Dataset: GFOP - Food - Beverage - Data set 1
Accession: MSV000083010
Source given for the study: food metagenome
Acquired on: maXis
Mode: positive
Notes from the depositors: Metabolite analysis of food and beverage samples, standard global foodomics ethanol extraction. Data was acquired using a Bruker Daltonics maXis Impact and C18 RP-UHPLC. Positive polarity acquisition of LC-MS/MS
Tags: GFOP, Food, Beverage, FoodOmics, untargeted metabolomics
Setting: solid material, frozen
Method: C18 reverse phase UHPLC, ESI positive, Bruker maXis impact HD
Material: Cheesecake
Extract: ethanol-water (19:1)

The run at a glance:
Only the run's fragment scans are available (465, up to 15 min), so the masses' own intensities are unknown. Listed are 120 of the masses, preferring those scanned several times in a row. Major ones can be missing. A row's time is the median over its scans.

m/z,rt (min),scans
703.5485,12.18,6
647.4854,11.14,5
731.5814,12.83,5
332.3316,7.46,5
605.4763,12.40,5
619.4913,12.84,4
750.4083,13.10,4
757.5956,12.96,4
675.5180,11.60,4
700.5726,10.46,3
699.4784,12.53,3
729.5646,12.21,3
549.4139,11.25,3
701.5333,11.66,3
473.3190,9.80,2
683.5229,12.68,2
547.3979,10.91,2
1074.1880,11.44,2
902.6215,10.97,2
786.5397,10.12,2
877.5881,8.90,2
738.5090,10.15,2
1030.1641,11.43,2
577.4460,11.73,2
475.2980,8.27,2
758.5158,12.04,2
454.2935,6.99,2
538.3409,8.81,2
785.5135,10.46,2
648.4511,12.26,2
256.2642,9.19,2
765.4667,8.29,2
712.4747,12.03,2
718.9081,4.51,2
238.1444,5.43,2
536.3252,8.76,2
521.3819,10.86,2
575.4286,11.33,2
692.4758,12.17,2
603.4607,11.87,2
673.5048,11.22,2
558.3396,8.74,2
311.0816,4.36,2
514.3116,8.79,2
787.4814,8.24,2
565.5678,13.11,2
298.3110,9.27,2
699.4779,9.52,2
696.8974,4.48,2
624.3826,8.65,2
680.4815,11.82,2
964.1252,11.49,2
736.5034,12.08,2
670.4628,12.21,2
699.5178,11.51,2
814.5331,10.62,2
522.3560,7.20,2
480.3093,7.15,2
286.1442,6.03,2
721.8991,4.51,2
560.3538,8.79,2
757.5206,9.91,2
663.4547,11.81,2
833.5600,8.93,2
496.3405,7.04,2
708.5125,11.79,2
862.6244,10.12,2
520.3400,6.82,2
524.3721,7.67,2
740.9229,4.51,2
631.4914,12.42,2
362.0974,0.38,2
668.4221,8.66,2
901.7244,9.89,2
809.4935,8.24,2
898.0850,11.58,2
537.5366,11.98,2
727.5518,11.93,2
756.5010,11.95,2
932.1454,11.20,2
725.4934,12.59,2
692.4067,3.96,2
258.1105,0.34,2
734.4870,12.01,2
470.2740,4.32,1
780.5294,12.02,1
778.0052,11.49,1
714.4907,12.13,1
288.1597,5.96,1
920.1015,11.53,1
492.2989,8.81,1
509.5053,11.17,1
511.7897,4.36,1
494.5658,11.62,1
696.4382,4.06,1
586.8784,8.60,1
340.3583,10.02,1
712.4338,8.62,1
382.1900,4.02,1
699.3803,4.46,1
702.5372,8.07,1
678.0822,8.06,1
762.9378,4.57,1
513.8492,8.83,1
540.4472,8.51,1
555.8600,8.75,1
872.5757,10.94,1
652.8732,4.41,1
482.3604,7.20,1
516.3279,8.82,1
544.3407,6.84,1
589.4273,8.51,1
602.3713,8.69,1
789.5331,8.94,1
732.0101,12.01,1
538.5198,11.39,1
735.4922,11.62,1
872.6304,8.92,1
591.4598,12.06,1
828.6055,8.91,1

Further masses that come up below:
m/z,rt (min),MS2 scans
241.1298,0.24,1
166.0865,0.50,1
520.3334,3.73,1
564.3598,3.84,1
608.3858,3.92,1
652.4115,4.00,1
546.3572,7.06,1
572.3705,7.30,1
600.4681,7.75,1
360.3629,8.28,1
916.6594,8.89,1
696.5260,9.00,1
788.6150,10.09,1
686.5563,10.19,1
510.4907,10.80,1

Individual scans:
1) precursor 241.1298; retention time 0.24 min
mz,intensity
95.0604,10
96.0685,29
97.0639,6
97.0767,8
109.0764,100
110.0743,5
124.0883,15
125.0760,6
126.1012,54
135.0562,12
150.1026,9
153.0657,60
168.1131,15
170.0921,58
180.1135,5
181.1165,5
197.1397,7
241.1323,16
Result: [M+H]+ of Anserine (C10H16N4O3); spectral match. Cn1cncc1CC(N=C(O)CCN)C(=O)O. Compound class: Organic acids and derivatives / Peptidomimetics.

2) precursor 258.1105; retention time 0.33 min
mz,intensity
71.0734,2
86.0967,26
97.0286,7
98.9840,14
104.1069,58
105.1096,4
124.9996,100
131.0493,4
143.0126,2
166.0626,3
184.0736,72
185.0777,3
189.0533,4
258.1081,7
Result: Neutral losses: C3H6O2 (methyl acetate or propionic acid) to 184.0736. Diagnostic: 184.0736 phosphocholine head group, 104.1069 choline. Level 2: Glycero-3-phosphocholine | C8H20NO6P | [M+H]+ | C[N+](C)(C)CCOP(=O)([O-])OCC(O)CO The isomer LPE O-3:0 (CCCOCC(O)COP(=O)(O)OCCN) fits about as well. Compound class: Lipids and lipid-like molecules > Glycerophospholipids.

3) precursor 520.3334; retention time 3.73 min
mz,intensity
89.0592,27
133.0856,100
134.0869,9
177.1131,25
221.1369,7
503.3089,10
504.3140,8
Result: Assigned ions: 177.1131 C8H17O4+, 133.0856 C6H13O3+, 89.0592 C4H9O2+. C22H46O12, seen as [M+NH4]+; assigned to undecaethylene glycol, OCCOCCOCCOCCOCCOCCOCCOCCOCCOCCOCCO. Likely class: Organooxygen compounds.
Structure candidates for C22H46O12 [M+NH4]+, most likely first: 93% undecaethylene glycol, OCCOCCOCCOCCOCCOCCOCCOCCOCCOCCOCCO | 7% something else

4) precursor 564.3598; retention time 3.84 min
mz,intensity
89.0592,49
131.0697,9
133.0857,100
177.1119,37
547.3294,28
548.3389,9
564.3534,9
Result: Peaks explained: 177.1119 C8H17O4+, 133.0857 C6H13O3+, 89.0592 C4H9O2+. C24H50O13, seen as [M+NH4]+; assigned to dodecaethylene glycol, OCCOCCOCCOCCOCCOCCOCCOCCOCCOCCOCCOCCO. Likely class: Organooxygen compounds.
Structure candidates for C24H50O13 [M+NH4]+, most likely first: 95% dodecaethylene glycol, OCCOCCOCCOCCOCCOCCOCCOCCOCCOCCOCCOCCO | 5% something else

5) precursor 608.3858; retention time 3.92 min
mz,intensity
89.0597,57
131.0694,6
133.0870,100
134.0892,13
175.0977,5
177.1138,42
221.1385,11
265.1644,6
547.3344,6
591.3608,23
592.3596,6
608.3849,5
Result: Tentatively HO-PEG13-OH, OCCOCCOCCOCCOCCOCCOCCOCCOCCOCCOCCOCCOCCO (C26H54O14, [M+NH4]+). This scan alone may not settle the call.
Structure candidates for C26H54O14 [M+NH4]+, most likely first: 52% HO-PEG13-OH, OCCOCCOCCOCCOCCOCCOCCOCCOCCOCCOCCOCCOCCO | 48% something else

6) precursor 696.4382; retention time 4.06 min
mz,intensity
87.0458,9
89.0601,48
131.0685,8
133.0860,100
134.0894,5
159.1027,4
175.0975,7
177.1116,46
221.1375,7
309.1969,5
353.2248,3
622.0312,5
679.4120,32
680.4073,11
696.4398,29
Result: Losses from the precursor: NH3 to 679.4120. Fragment formulas: 177.1116 C8H17O4+, 133.0860 C6H13O3+, 89.0601 C4H9O2+. [M+NH4]+ of C30H62O16, probably HO-PEG15-OH, OCCOCCOCCOCCOCCOCCOCCOCCOCCOCCOCCOCCOCCOCCOCCO. Likely class: Organooxygen compounds.
Structure candidates for C30H62O16 [M+NH4]+, most likely first: 76% HO-PEG15-OH, OCCOCCOCCOCCOCCOCCOCCOCCOCCOCCOCCOCCOCCOCCOCCO | 24% something else

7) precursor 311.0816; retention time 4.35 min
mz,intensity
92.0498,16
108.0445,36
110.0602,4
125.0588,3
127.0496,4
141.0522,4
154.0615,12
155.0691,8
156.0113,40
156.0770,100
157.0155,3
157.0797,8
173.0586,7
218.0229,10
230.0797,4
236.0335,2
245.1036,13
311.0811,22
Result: Assigned ions: 156.0770 C6H10N3O2+, 156.0113 C6H6NO2S+, 108.0445 C6H6NO+. [M+H]+ of C12H14N4O4S, probably Sulfadimethoxine, COc1cc(NS(=O)(=O)c2ccc(N)cc2)nc(OC)n1. Likely class: Benzene and substituted derivatives.
Structure candidates for C12H14N4O4S [M+H]+, most likely first: 79% Sulfadimethoxine, COc1cc(NS(=O)(=O)c2ccc(N)cc2)nc(OC)n1 | 9% sulphamoprine, COc1cc(OC)nc(NS(=O)(=O)c2ccc(N)cc2)n1 | 5% Sulfadoxine, COc1ncnc(NS(=O)(=O)c2ccc(N)cc2)c1OC | 7% something else

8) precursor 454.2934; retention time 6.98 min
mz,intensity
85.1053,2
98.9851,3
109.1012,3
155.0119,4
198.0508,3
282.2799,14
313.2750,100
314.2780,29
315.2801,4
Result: Assigned ions: 313.2750 C19H37O3+, 282.2799 C18H36NO+. Level 3: LPE 16:0 | C21H44NO7P | [M+H]+.

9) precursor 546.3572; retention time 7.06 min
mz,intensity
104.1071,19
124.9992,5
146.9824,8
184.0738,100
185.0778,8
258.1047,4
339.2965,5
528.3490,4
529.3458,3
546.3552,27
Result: Fragment formulas: 184.0738 C5H15NO4P+, 104.1071 C5H14NO+. Likely the lipid LPC 20:3 (C28H52NO7P, [M+H]+).

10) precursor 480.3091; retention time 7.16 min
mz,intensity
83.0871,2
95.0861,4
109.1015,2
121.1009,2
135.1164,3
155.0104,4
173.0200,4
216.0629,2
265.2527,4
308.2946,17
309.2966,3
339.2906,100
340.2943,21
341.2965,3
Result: Peaks explained: 339.2906 C21H39O3+, 308.2946 C20H38NO+, 265.2527 C18H33O+. Lipid: LPE 18:1 (C23H46NO7P, [M+H]+).

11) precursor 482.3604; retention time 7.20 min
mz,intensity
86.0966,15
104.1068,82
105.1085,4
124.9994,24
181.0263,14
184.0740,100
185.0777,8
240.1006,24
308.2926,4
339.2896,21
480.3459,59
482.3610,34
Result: Characteristic ions: 184.0740 phosphocholine head group, 104.1068 choline. [M+H]+ of C24H52NO6P. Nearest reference: LPC O-16:0; the fit is partial. Class: ether lysophosphatidylcholine.

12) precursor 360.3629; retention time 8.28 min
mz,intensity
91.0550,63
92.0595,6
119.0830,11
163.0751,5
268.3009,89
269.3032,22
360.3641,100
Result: Fragment formulas: 268.3009 C18H38N+, 91.0550 C7H7+. [M]+ of C25H46N: Cetalkonium, CCCCCCCCCCCCCCCC[N+](C)(C)Cc1ccccc1, or an isomer much like it. Likely class: Benzene and substituted derivatives.

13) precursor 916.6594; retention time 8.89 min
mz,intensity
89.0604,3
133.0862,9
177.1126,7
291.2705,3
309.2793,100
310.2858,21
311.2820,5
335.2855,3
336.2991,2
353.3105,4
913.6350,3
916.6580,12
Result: [M+NH4]+ of C46H90O16; a weak lead is CCCCCCCCC=CCCCCCCCC(=O)OCCOCCOCCOCCOCCOCCOCCOCCOCCOCCOCCOCCOCCOCCO or something close to it.

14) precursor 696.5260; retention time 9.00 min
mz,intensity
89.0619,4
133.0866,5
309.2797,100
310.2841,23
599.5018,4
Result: Fragments: 309.2797 C20H37O2+, 133.0866 C6H13O3+. [M+NH4]+ of C36H70O11; a weak lead is CCCCCCCCC=CCCCCCCCC(=O)OCCOCCOCCOCCOCCOCCOCCOCCOCCO or something close to it. Likely class: Fatty Acyls.

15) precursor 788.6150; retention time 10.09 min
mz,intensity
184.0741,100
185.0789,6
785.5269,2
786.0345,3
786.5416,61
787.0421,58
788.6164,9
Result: [M+H]+ of PC 36:1, C44H86NO8P (rule-based lipid annotation).

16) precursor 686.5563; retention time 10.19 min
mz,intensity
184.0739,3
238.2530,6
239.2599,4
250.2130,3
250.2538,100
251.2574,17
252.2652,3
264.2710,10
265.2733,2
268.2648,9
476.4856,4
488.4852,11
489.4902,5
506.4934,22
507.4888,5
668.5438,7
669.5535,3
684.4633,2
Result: Losses from the precursor: C6H12O6 to 506.4934. Fragment formulas: 506.4934 C33H64NO2+, 268.2648 C17H34NO+, 250.2538 C17H32N+, 238.2530 C16H32N+. Tentatively the lipid HexCer 33:1;O2 (C39H75NO8, [M+H]+).

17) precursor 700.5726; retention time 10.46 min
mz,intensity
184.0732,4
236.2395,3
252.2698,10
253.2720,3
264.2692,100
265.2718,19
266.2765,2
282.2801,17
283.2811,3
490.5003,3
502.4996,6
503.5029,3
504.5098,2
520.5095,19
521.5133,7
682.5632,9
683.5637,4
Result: Assigned product ions: 520.5095 C34H66NO2+, 264.2692 C18H34N+. Fragments are those of a hexosylceramide. Mass fits HexCer 18:1;O2/16:0, C40H77NO8, as [M+H]+.

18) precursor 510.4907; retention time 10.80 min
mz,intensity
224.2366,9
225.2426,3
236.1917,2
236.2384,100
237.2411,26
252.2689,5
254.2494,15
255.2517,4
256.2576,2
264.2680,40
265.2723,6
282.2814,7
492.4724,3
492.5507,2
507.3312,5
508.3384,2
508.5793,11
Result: Fragment formulas: 264.2680 C18H34N+, 252.2689 C17H34N+, 236.2384 C16H30N+, 224.2366 C15H30N+. Likely the lipid Cer 32:1;O2 (C32H63NO3, [M+H]+).

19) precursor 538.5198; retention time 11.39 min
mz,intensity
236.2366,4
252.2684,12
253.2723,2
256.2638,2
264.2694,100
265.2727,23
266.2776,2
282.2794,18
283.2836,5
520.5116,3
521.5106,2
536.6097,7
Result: Fragments: 282.2794 C18H36NO+, 264.2694 C18H34N+. ceramide; Cer 18:1;O2/16:0; C34H67NO3; [M+H]+.

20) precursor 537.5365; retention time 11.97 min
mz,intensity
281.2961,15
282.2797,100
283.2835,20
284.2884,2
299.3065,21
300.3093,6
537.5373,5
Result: [M+H]+ of C34H68N2O2; a weak lead is N-[2-(hexadecanoylamino)ethyl]hexadecanamide, CCCCCCCCCCCCCCCC(=O)NCCNC(=O)CCCCCCCCCCCCCCC or something close to it. Likely class: Fatty Acyls.

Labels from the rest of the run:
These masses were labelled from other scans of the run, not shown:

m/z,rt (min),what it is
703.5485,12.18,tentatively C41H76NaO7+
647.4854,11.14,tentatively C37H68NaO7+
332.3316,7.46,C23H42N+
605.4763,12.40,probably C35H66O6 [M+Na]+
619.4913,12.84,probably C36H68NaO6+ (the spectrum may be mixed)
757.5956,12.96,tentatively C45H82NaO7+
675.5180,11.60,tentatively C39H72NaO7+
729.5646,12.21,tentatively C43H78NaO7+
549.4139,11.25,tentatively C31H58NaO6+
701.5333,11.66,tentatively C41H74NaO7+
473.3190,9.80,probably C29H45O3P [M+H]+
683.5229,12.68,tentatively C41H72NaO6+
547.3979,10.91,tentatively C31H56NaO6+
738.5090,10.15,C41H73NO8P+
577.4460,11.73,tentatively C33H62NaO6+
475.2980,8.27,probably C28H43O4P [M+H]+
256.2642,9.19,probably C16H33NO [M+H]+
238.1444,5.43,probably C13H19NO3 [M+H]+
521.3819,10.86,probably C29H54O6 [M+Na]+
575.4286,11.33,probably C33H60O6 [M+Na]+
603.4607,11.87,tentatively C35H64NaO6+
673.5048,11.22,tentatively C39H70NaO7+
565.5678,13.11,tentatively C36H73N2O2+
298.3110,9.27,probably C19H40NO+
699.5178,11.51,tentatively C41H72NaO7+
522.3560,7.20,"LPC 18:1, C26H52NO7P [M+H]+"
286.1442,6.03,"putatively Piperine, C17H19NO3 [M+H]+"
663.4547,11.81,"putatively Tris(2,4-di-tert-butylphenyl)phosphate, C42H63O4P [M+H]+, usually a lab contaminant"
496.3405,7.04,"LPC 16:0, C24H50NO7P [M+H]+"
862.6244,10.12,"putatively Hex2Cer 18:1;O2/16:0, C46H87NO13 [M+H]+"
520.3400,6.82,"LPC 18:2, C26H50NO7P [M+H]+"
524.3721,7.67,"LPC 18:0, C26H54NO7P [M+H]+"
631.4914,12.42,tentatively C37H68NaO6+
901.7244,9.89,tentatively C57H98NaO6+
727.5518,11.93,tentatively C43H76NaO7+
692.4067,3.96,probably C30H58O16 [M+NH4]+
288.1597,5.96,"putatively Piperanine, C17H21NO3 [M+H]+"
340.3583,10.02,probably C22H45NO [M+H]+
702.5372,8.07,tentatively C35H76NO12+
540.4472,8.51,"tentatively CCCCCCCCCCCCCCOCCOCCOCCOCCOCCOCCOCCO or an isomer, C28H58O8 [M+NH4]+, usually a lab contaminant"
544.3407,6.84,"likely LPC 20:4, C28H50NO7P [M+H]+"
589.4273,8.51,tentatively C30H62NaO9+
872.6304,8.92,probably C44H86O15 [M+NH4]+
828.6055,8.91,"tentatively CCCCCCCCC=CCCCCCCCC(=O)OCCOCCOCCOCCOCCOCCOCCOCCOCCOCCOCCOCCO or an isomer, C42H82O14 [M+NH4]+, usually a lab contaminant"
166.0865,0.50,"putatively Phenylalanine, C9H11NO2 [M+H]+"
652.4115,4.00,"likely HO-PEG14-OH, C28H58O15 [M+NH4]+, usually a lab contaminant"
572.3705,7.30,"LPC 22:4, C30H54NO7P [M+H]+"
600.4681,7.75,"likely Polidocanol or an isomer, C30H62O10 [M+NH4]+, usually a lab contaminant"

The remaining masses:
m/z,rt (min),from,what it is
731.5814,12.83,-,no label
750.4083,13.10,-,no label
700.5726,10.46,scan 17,"HexCer 18:1;O2/16:0, C40H77NO8 [M+H]+"
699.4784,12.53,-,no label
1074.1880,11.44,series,"likely a PEG-type polymer or detergent, in a series 44.026 Da apart in neutral mass"
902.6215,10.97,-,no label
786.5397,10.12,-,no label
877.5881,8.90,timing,probably [M+Na]+ of the molecule that gives 872.6304 (C44H86O15)
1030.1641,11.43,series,"likely a PEG-type polymer or detergent, in a series 44.026 Da apart in neutral mass"
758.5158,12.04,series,"likely a PEG-type polymer or detergent, in a series 44.026 Da apart in neutral mass"
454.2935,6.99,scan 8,"LPE 16:0, C21H44NO7P [M+H]+"
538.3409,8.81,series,"likely a PEG-type polymer or detergent, in a series 44.026 Da apart in neutral mass"
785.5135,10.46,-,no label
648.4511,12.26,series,"likely a PEG-type polymer or detergent, in a series 44.026 Da apart in neutral mass"
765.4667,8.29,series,"likely a PEG-type polymer or detergent, in a series 44.026 Da apart in neutral mass"
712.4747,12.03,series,"likely a PEG-type polymer or detergent, in a series 44.026 Da apart in neutral mass"
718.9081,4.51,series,"likely a PEG-type polymer or detergent, in a series 44.026 Da apart in neutral mass"
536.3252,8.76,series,"likely a PEG-type polymer or detergent, in a series 44.026 Da apart in neutral mass"
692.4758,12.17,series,"likely a PEG-type polymer or detergent, in a series 44.026 Da apart in neutral mass"
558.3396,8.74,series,"likely a PEG-type polymer or detergent, in a series 44.026 Da apart in neutral mass"
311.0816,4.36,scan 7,"likely Sulfadimethoxine, C12H14N4O4S [M+H]+, often an added standard"
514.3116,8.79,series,"likely a PEG-type polymer or detergent, in a series 44.026 Da apart in neutral mass"
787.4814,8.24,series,"likely a PEG-type polymer or detergent, in a series 44.026 Da apart in neutral mass"
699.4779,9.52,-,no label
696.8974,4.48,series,"likely a PEG-type polymer or detergent, in a series 44.026 Da apart in neutral mass"
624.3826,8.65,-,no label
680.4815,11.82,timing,"probably [M+NH4]+ of the molecule that gives 663.4547 (putatively Tris(2,4-di-tert-butylphenyl)phosphate), usually a lab contaminant"
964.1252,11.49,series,"likely a PEG-type polymer or detergent, in a series 44.026 Da apart in neutral mass"
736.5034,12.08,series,"likely a PEG-type polymer or detergent, in a series 44.026 Da apart in neutral mass"
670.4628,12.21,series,"likely a PEG-type polymer or detergent, in a series 44.026 Da apart in neutral mass"
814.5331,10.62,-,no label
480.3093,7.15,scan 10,"LPE 18:1, C23H46NO7P [M+H]+"
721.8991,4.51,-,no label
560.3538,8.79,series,"likely a PEG-type polymer or detergent, in a series 44.026 Da apart in neutral mass"
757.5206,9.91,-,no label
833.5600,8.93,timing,"probably [M+Na]+ of the molecule that gives 828.6055 (C42H82O14), usually a lab contaminant"
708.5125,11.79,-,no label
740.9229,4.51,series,"likely a PEG-type polymer or detergent, in a series 44.026 Da apart in neutral mass"
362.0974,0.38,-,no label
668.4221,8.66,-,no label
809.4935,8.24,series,"likely a PEG-type polymer or detergent, in a series 44.026 Da apart in neutral mass"
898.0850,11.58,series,"likely a PEG-type polymer or detergent, in a series 44.026 Da apart in neutral mass"
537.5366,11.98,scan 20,"tentatively N-[2-(hexadecanoylamino)ethyl]hexadecanamide or an isomer, C34H68N2O2 [M+H]+, usually a lab contaminant"
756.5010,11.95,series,"likely a PEG-type polymer or detergent, in a series 44.026 Da apart in neutral mass"
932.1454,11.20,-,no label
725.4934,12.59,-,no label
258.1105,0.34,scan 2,"putatively Glycero-3-phosphocholine or an isomer, C8H20NO6P [M+H]+"
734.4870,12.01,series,"likely a PEG-type polymer or detergent, in a series 44.026 Da apart in neutral mass"
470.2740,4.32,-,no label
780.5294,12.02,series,"likely a PEG-type polymer or detergent, in a series 44.026 Da apart in neutral mass"
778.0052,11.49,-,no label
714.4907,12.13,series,"likely a PEG-type polymer or detergent, in a series 44.026 Da apart in neutral mass"
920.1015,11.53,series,"likely a PEG-type polymer or detergent, in a series 44.026 Da apart in neutral mass"
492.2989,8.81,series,"likely a PEG-type polymer or detergent, in a series 44.026 Da apart in neutral mass"
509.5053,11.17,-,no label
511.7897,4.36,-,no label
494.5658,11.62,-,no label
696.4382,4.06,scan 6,"likely HO-PEG15-OH, C30H62O16 [M+NH4]+, usually a lab contaminant"
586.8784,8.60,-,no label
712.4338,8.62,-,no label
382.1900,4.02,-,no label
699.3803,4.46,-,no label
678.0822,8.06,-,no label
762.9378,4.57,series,"likely a PEG-type polymer or detergent, in a series 44.026 Da apart in neutral mass"
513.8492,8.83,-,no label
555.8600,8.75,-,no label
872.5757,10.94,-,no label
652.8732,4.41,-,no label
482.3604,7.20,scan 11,"tentatively LPC O-16:0 or an isomer, C24H52NO6P [M+H]+"
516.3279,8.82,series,"likely a PEG-type polymer or detergent, in a series 44.026 Da apart in neutral mass"
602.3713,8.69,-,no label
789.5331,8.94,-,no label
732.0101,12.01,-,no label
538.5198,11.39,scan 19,"Cer 18:1;O2/16:0, C34H67NO3 [M+H]+"
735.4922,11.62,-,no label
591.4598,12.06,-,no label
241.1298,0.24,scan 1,"putatively Anserine, C10H16N4O3 [M+H]+"
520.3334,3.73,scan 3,"undecaethylene glycol, C22H46O12 [M+NH4]+, usually a lab contaminant"
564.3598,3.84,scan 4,"dodecaethylene glycol, C24H50O13 [M+NH4]+, usually a lab contaminant"
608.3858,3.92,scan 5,"tentatively HO-PEG13-OH, C26H54O14 [M+NH4]+, usually a lab contaminant"
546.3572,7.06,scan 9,"likely LPC 20:3, C28H52NO7P [M+H]+"
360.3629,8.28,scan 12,"Cetalkonium or an isomer, C25H46N [M]+, usually a lab contaminant"
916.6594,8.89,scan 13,"tentatively CCCCCCCCC=CCCCCCCCC(=O)OCCOCCOCCOCCOCCOCCOCCOCCOCCOCCOCCOCCOCCOCCO or an isomer, C46H90O16 [M+NH4]+, usually a lab contaminant"
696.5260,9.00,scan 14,"tentatively CCCCCCCCC=CCCCCCCCC(=O)OCCOCCOCCOCCOCCOCCOCCOCCOCCO or an isomer, C36H70O11 [M+NH4]+, usually a lab contaminant"
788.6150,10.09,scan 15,"PC 36:1, C44H86NO8P [M+H]+"
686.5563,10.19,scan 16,"tentatively HexCer 33:1;O2, C39H75NO8 [M+H]+"
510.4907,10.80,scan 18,"likely Cer 32:1;O2, C32H63NO3 [M+H]+"

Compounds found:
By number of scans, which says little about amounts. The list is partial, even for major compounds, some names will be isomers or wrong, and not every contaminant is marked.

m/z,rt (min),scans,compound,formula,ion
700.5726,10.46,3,HexCer 18:1;O2/16:0,C40H77NO8,[M+H]+
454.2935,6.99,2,LPE 16:0,C21H44NO7P,[M+H]+
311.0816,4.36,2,"likely Sulfadimethoxine, often an added standard",C12H14N4O4S,[M+H]+
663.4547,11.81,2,"putatively Tris(2,4-di-tert-butylphenyl)phosphate, usually a lab contaminant",C42H63O4P,[M+H]+
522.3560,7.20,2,LPC 18:1,C26H52NO7P,[M+H]+
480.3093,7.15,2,LPE 18:1,C23H46NO7P,[M+H]+
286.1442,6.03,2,putatively Piperine,C17H19NO3,[M+H]+
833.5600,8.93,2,"tentatively CCCCCCCCC=CCCCCCCCC(=O)OCCOCCOCCOCCOCCOCCOCCOCCOCCOCCOCCOCCO or an isomer, usually a lab contaminant",C42H82O14,probably [M+Na]+
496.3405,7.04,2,LPC 16:0,C24H50NO7P,[M+H]+
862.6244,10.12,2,putatively Hex2Cer 18:1;O2/16:0,C46H87NO13,[M+H]+
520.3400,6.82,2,LPC 18:2,C26H50NO7P,[M+H]+
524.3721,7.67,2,LPC 18:0,C26H54NO7P,[M+H]+
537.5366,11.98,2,"tentatively N-[2-(hexadecanoylamino)ethyl]hexadecanamide or an isomer, usually a lab contaminant",C34H68N2O2,[M+H]+
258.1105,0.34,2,putatively Glycero-3-phosphocholine or an isomer,C8H20NO6P,[M+H]+
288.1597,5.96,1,putatively Piperanine,C17H21NO3,[M+H]+
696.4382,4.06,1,"likely HO-PEG15-OH, usually a lab contaminant",C30H62O16,[M+NH4]+
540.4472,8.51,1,"tentatively CCCCCCCCCCCCCCOCCOCCOCCOCCOCCOCCOCCO or an isomer, usually a lab contaminant",C28H58O8,[M+NH4]+
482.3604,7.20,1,tentatively LPC O-16:0 or an isomer,C24H52NO6P,[M+H]+
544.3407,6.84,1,likely LPC 20:4,C28H50NO7P,[M+H]+
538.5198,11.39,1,Cer 18:1;O2/16:0,C34H67NO3,[M+H]+
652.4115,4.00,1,"likely HO-PEG14-OH, usually a lab contaminant",C28H58O15,[M+NH4]+
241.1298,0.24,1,putatively Anserine,C10H16N4O3,[M+H]+
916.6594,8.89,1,"tentatively CCCCCCCCC=CCCCCCCCC(=O)OCCOCCOCCOCCOCCOCCOCCOCCOCCOCCOCCOCCOCCOCCO or an isomer, usually a lab contaminant",C46H90O16,[M+NH4]+
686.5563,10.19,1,tentatively HexCer 33:1;O2,C39H75NO8,[M+H]+
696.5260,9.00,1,"tentatively CCCCCCCCC=CCCCCCCCC(=O)OCCOCCOCCOCCOCCOCCOCCOCCOCCO or an isomer, usually a lab contaminant",C36H70O11,[M+NH4]+
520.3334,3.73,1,"undecaethylene glycol, usually a lab contaminant",C22H46O12,[M+NH4]+
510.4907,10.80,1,likely Cer 32:1;O2,C32H63NO3,[M+H]+
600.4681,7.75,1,"likely Polidocanol or an isomer, usually a lab contaminant",C30H62O10,[M+NH4]+
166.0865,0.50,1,putatively Phenylalanine,C9H11NO2,[M+H]+
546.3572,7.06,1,likely LPC 20:3,C28H52NO7P,[M+H]+
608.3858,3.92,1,"tentatively HO-PEG13-OH, usually a lab contaminant",C26H54O14,[M+NH4]+
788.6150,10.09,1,PC 36:1,C44H86NO8P,[M+H]+
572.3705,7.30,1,LPC 22:4,C30H54NO7P,[M+H]+
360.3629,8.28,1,"Cetalkonium or an isomer, usually a lab contaminant",C25H46N,[M]+
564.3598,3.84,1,"dodecaethylene glycol, usually a lab contaminant",C24H50O13,[M+NH4]+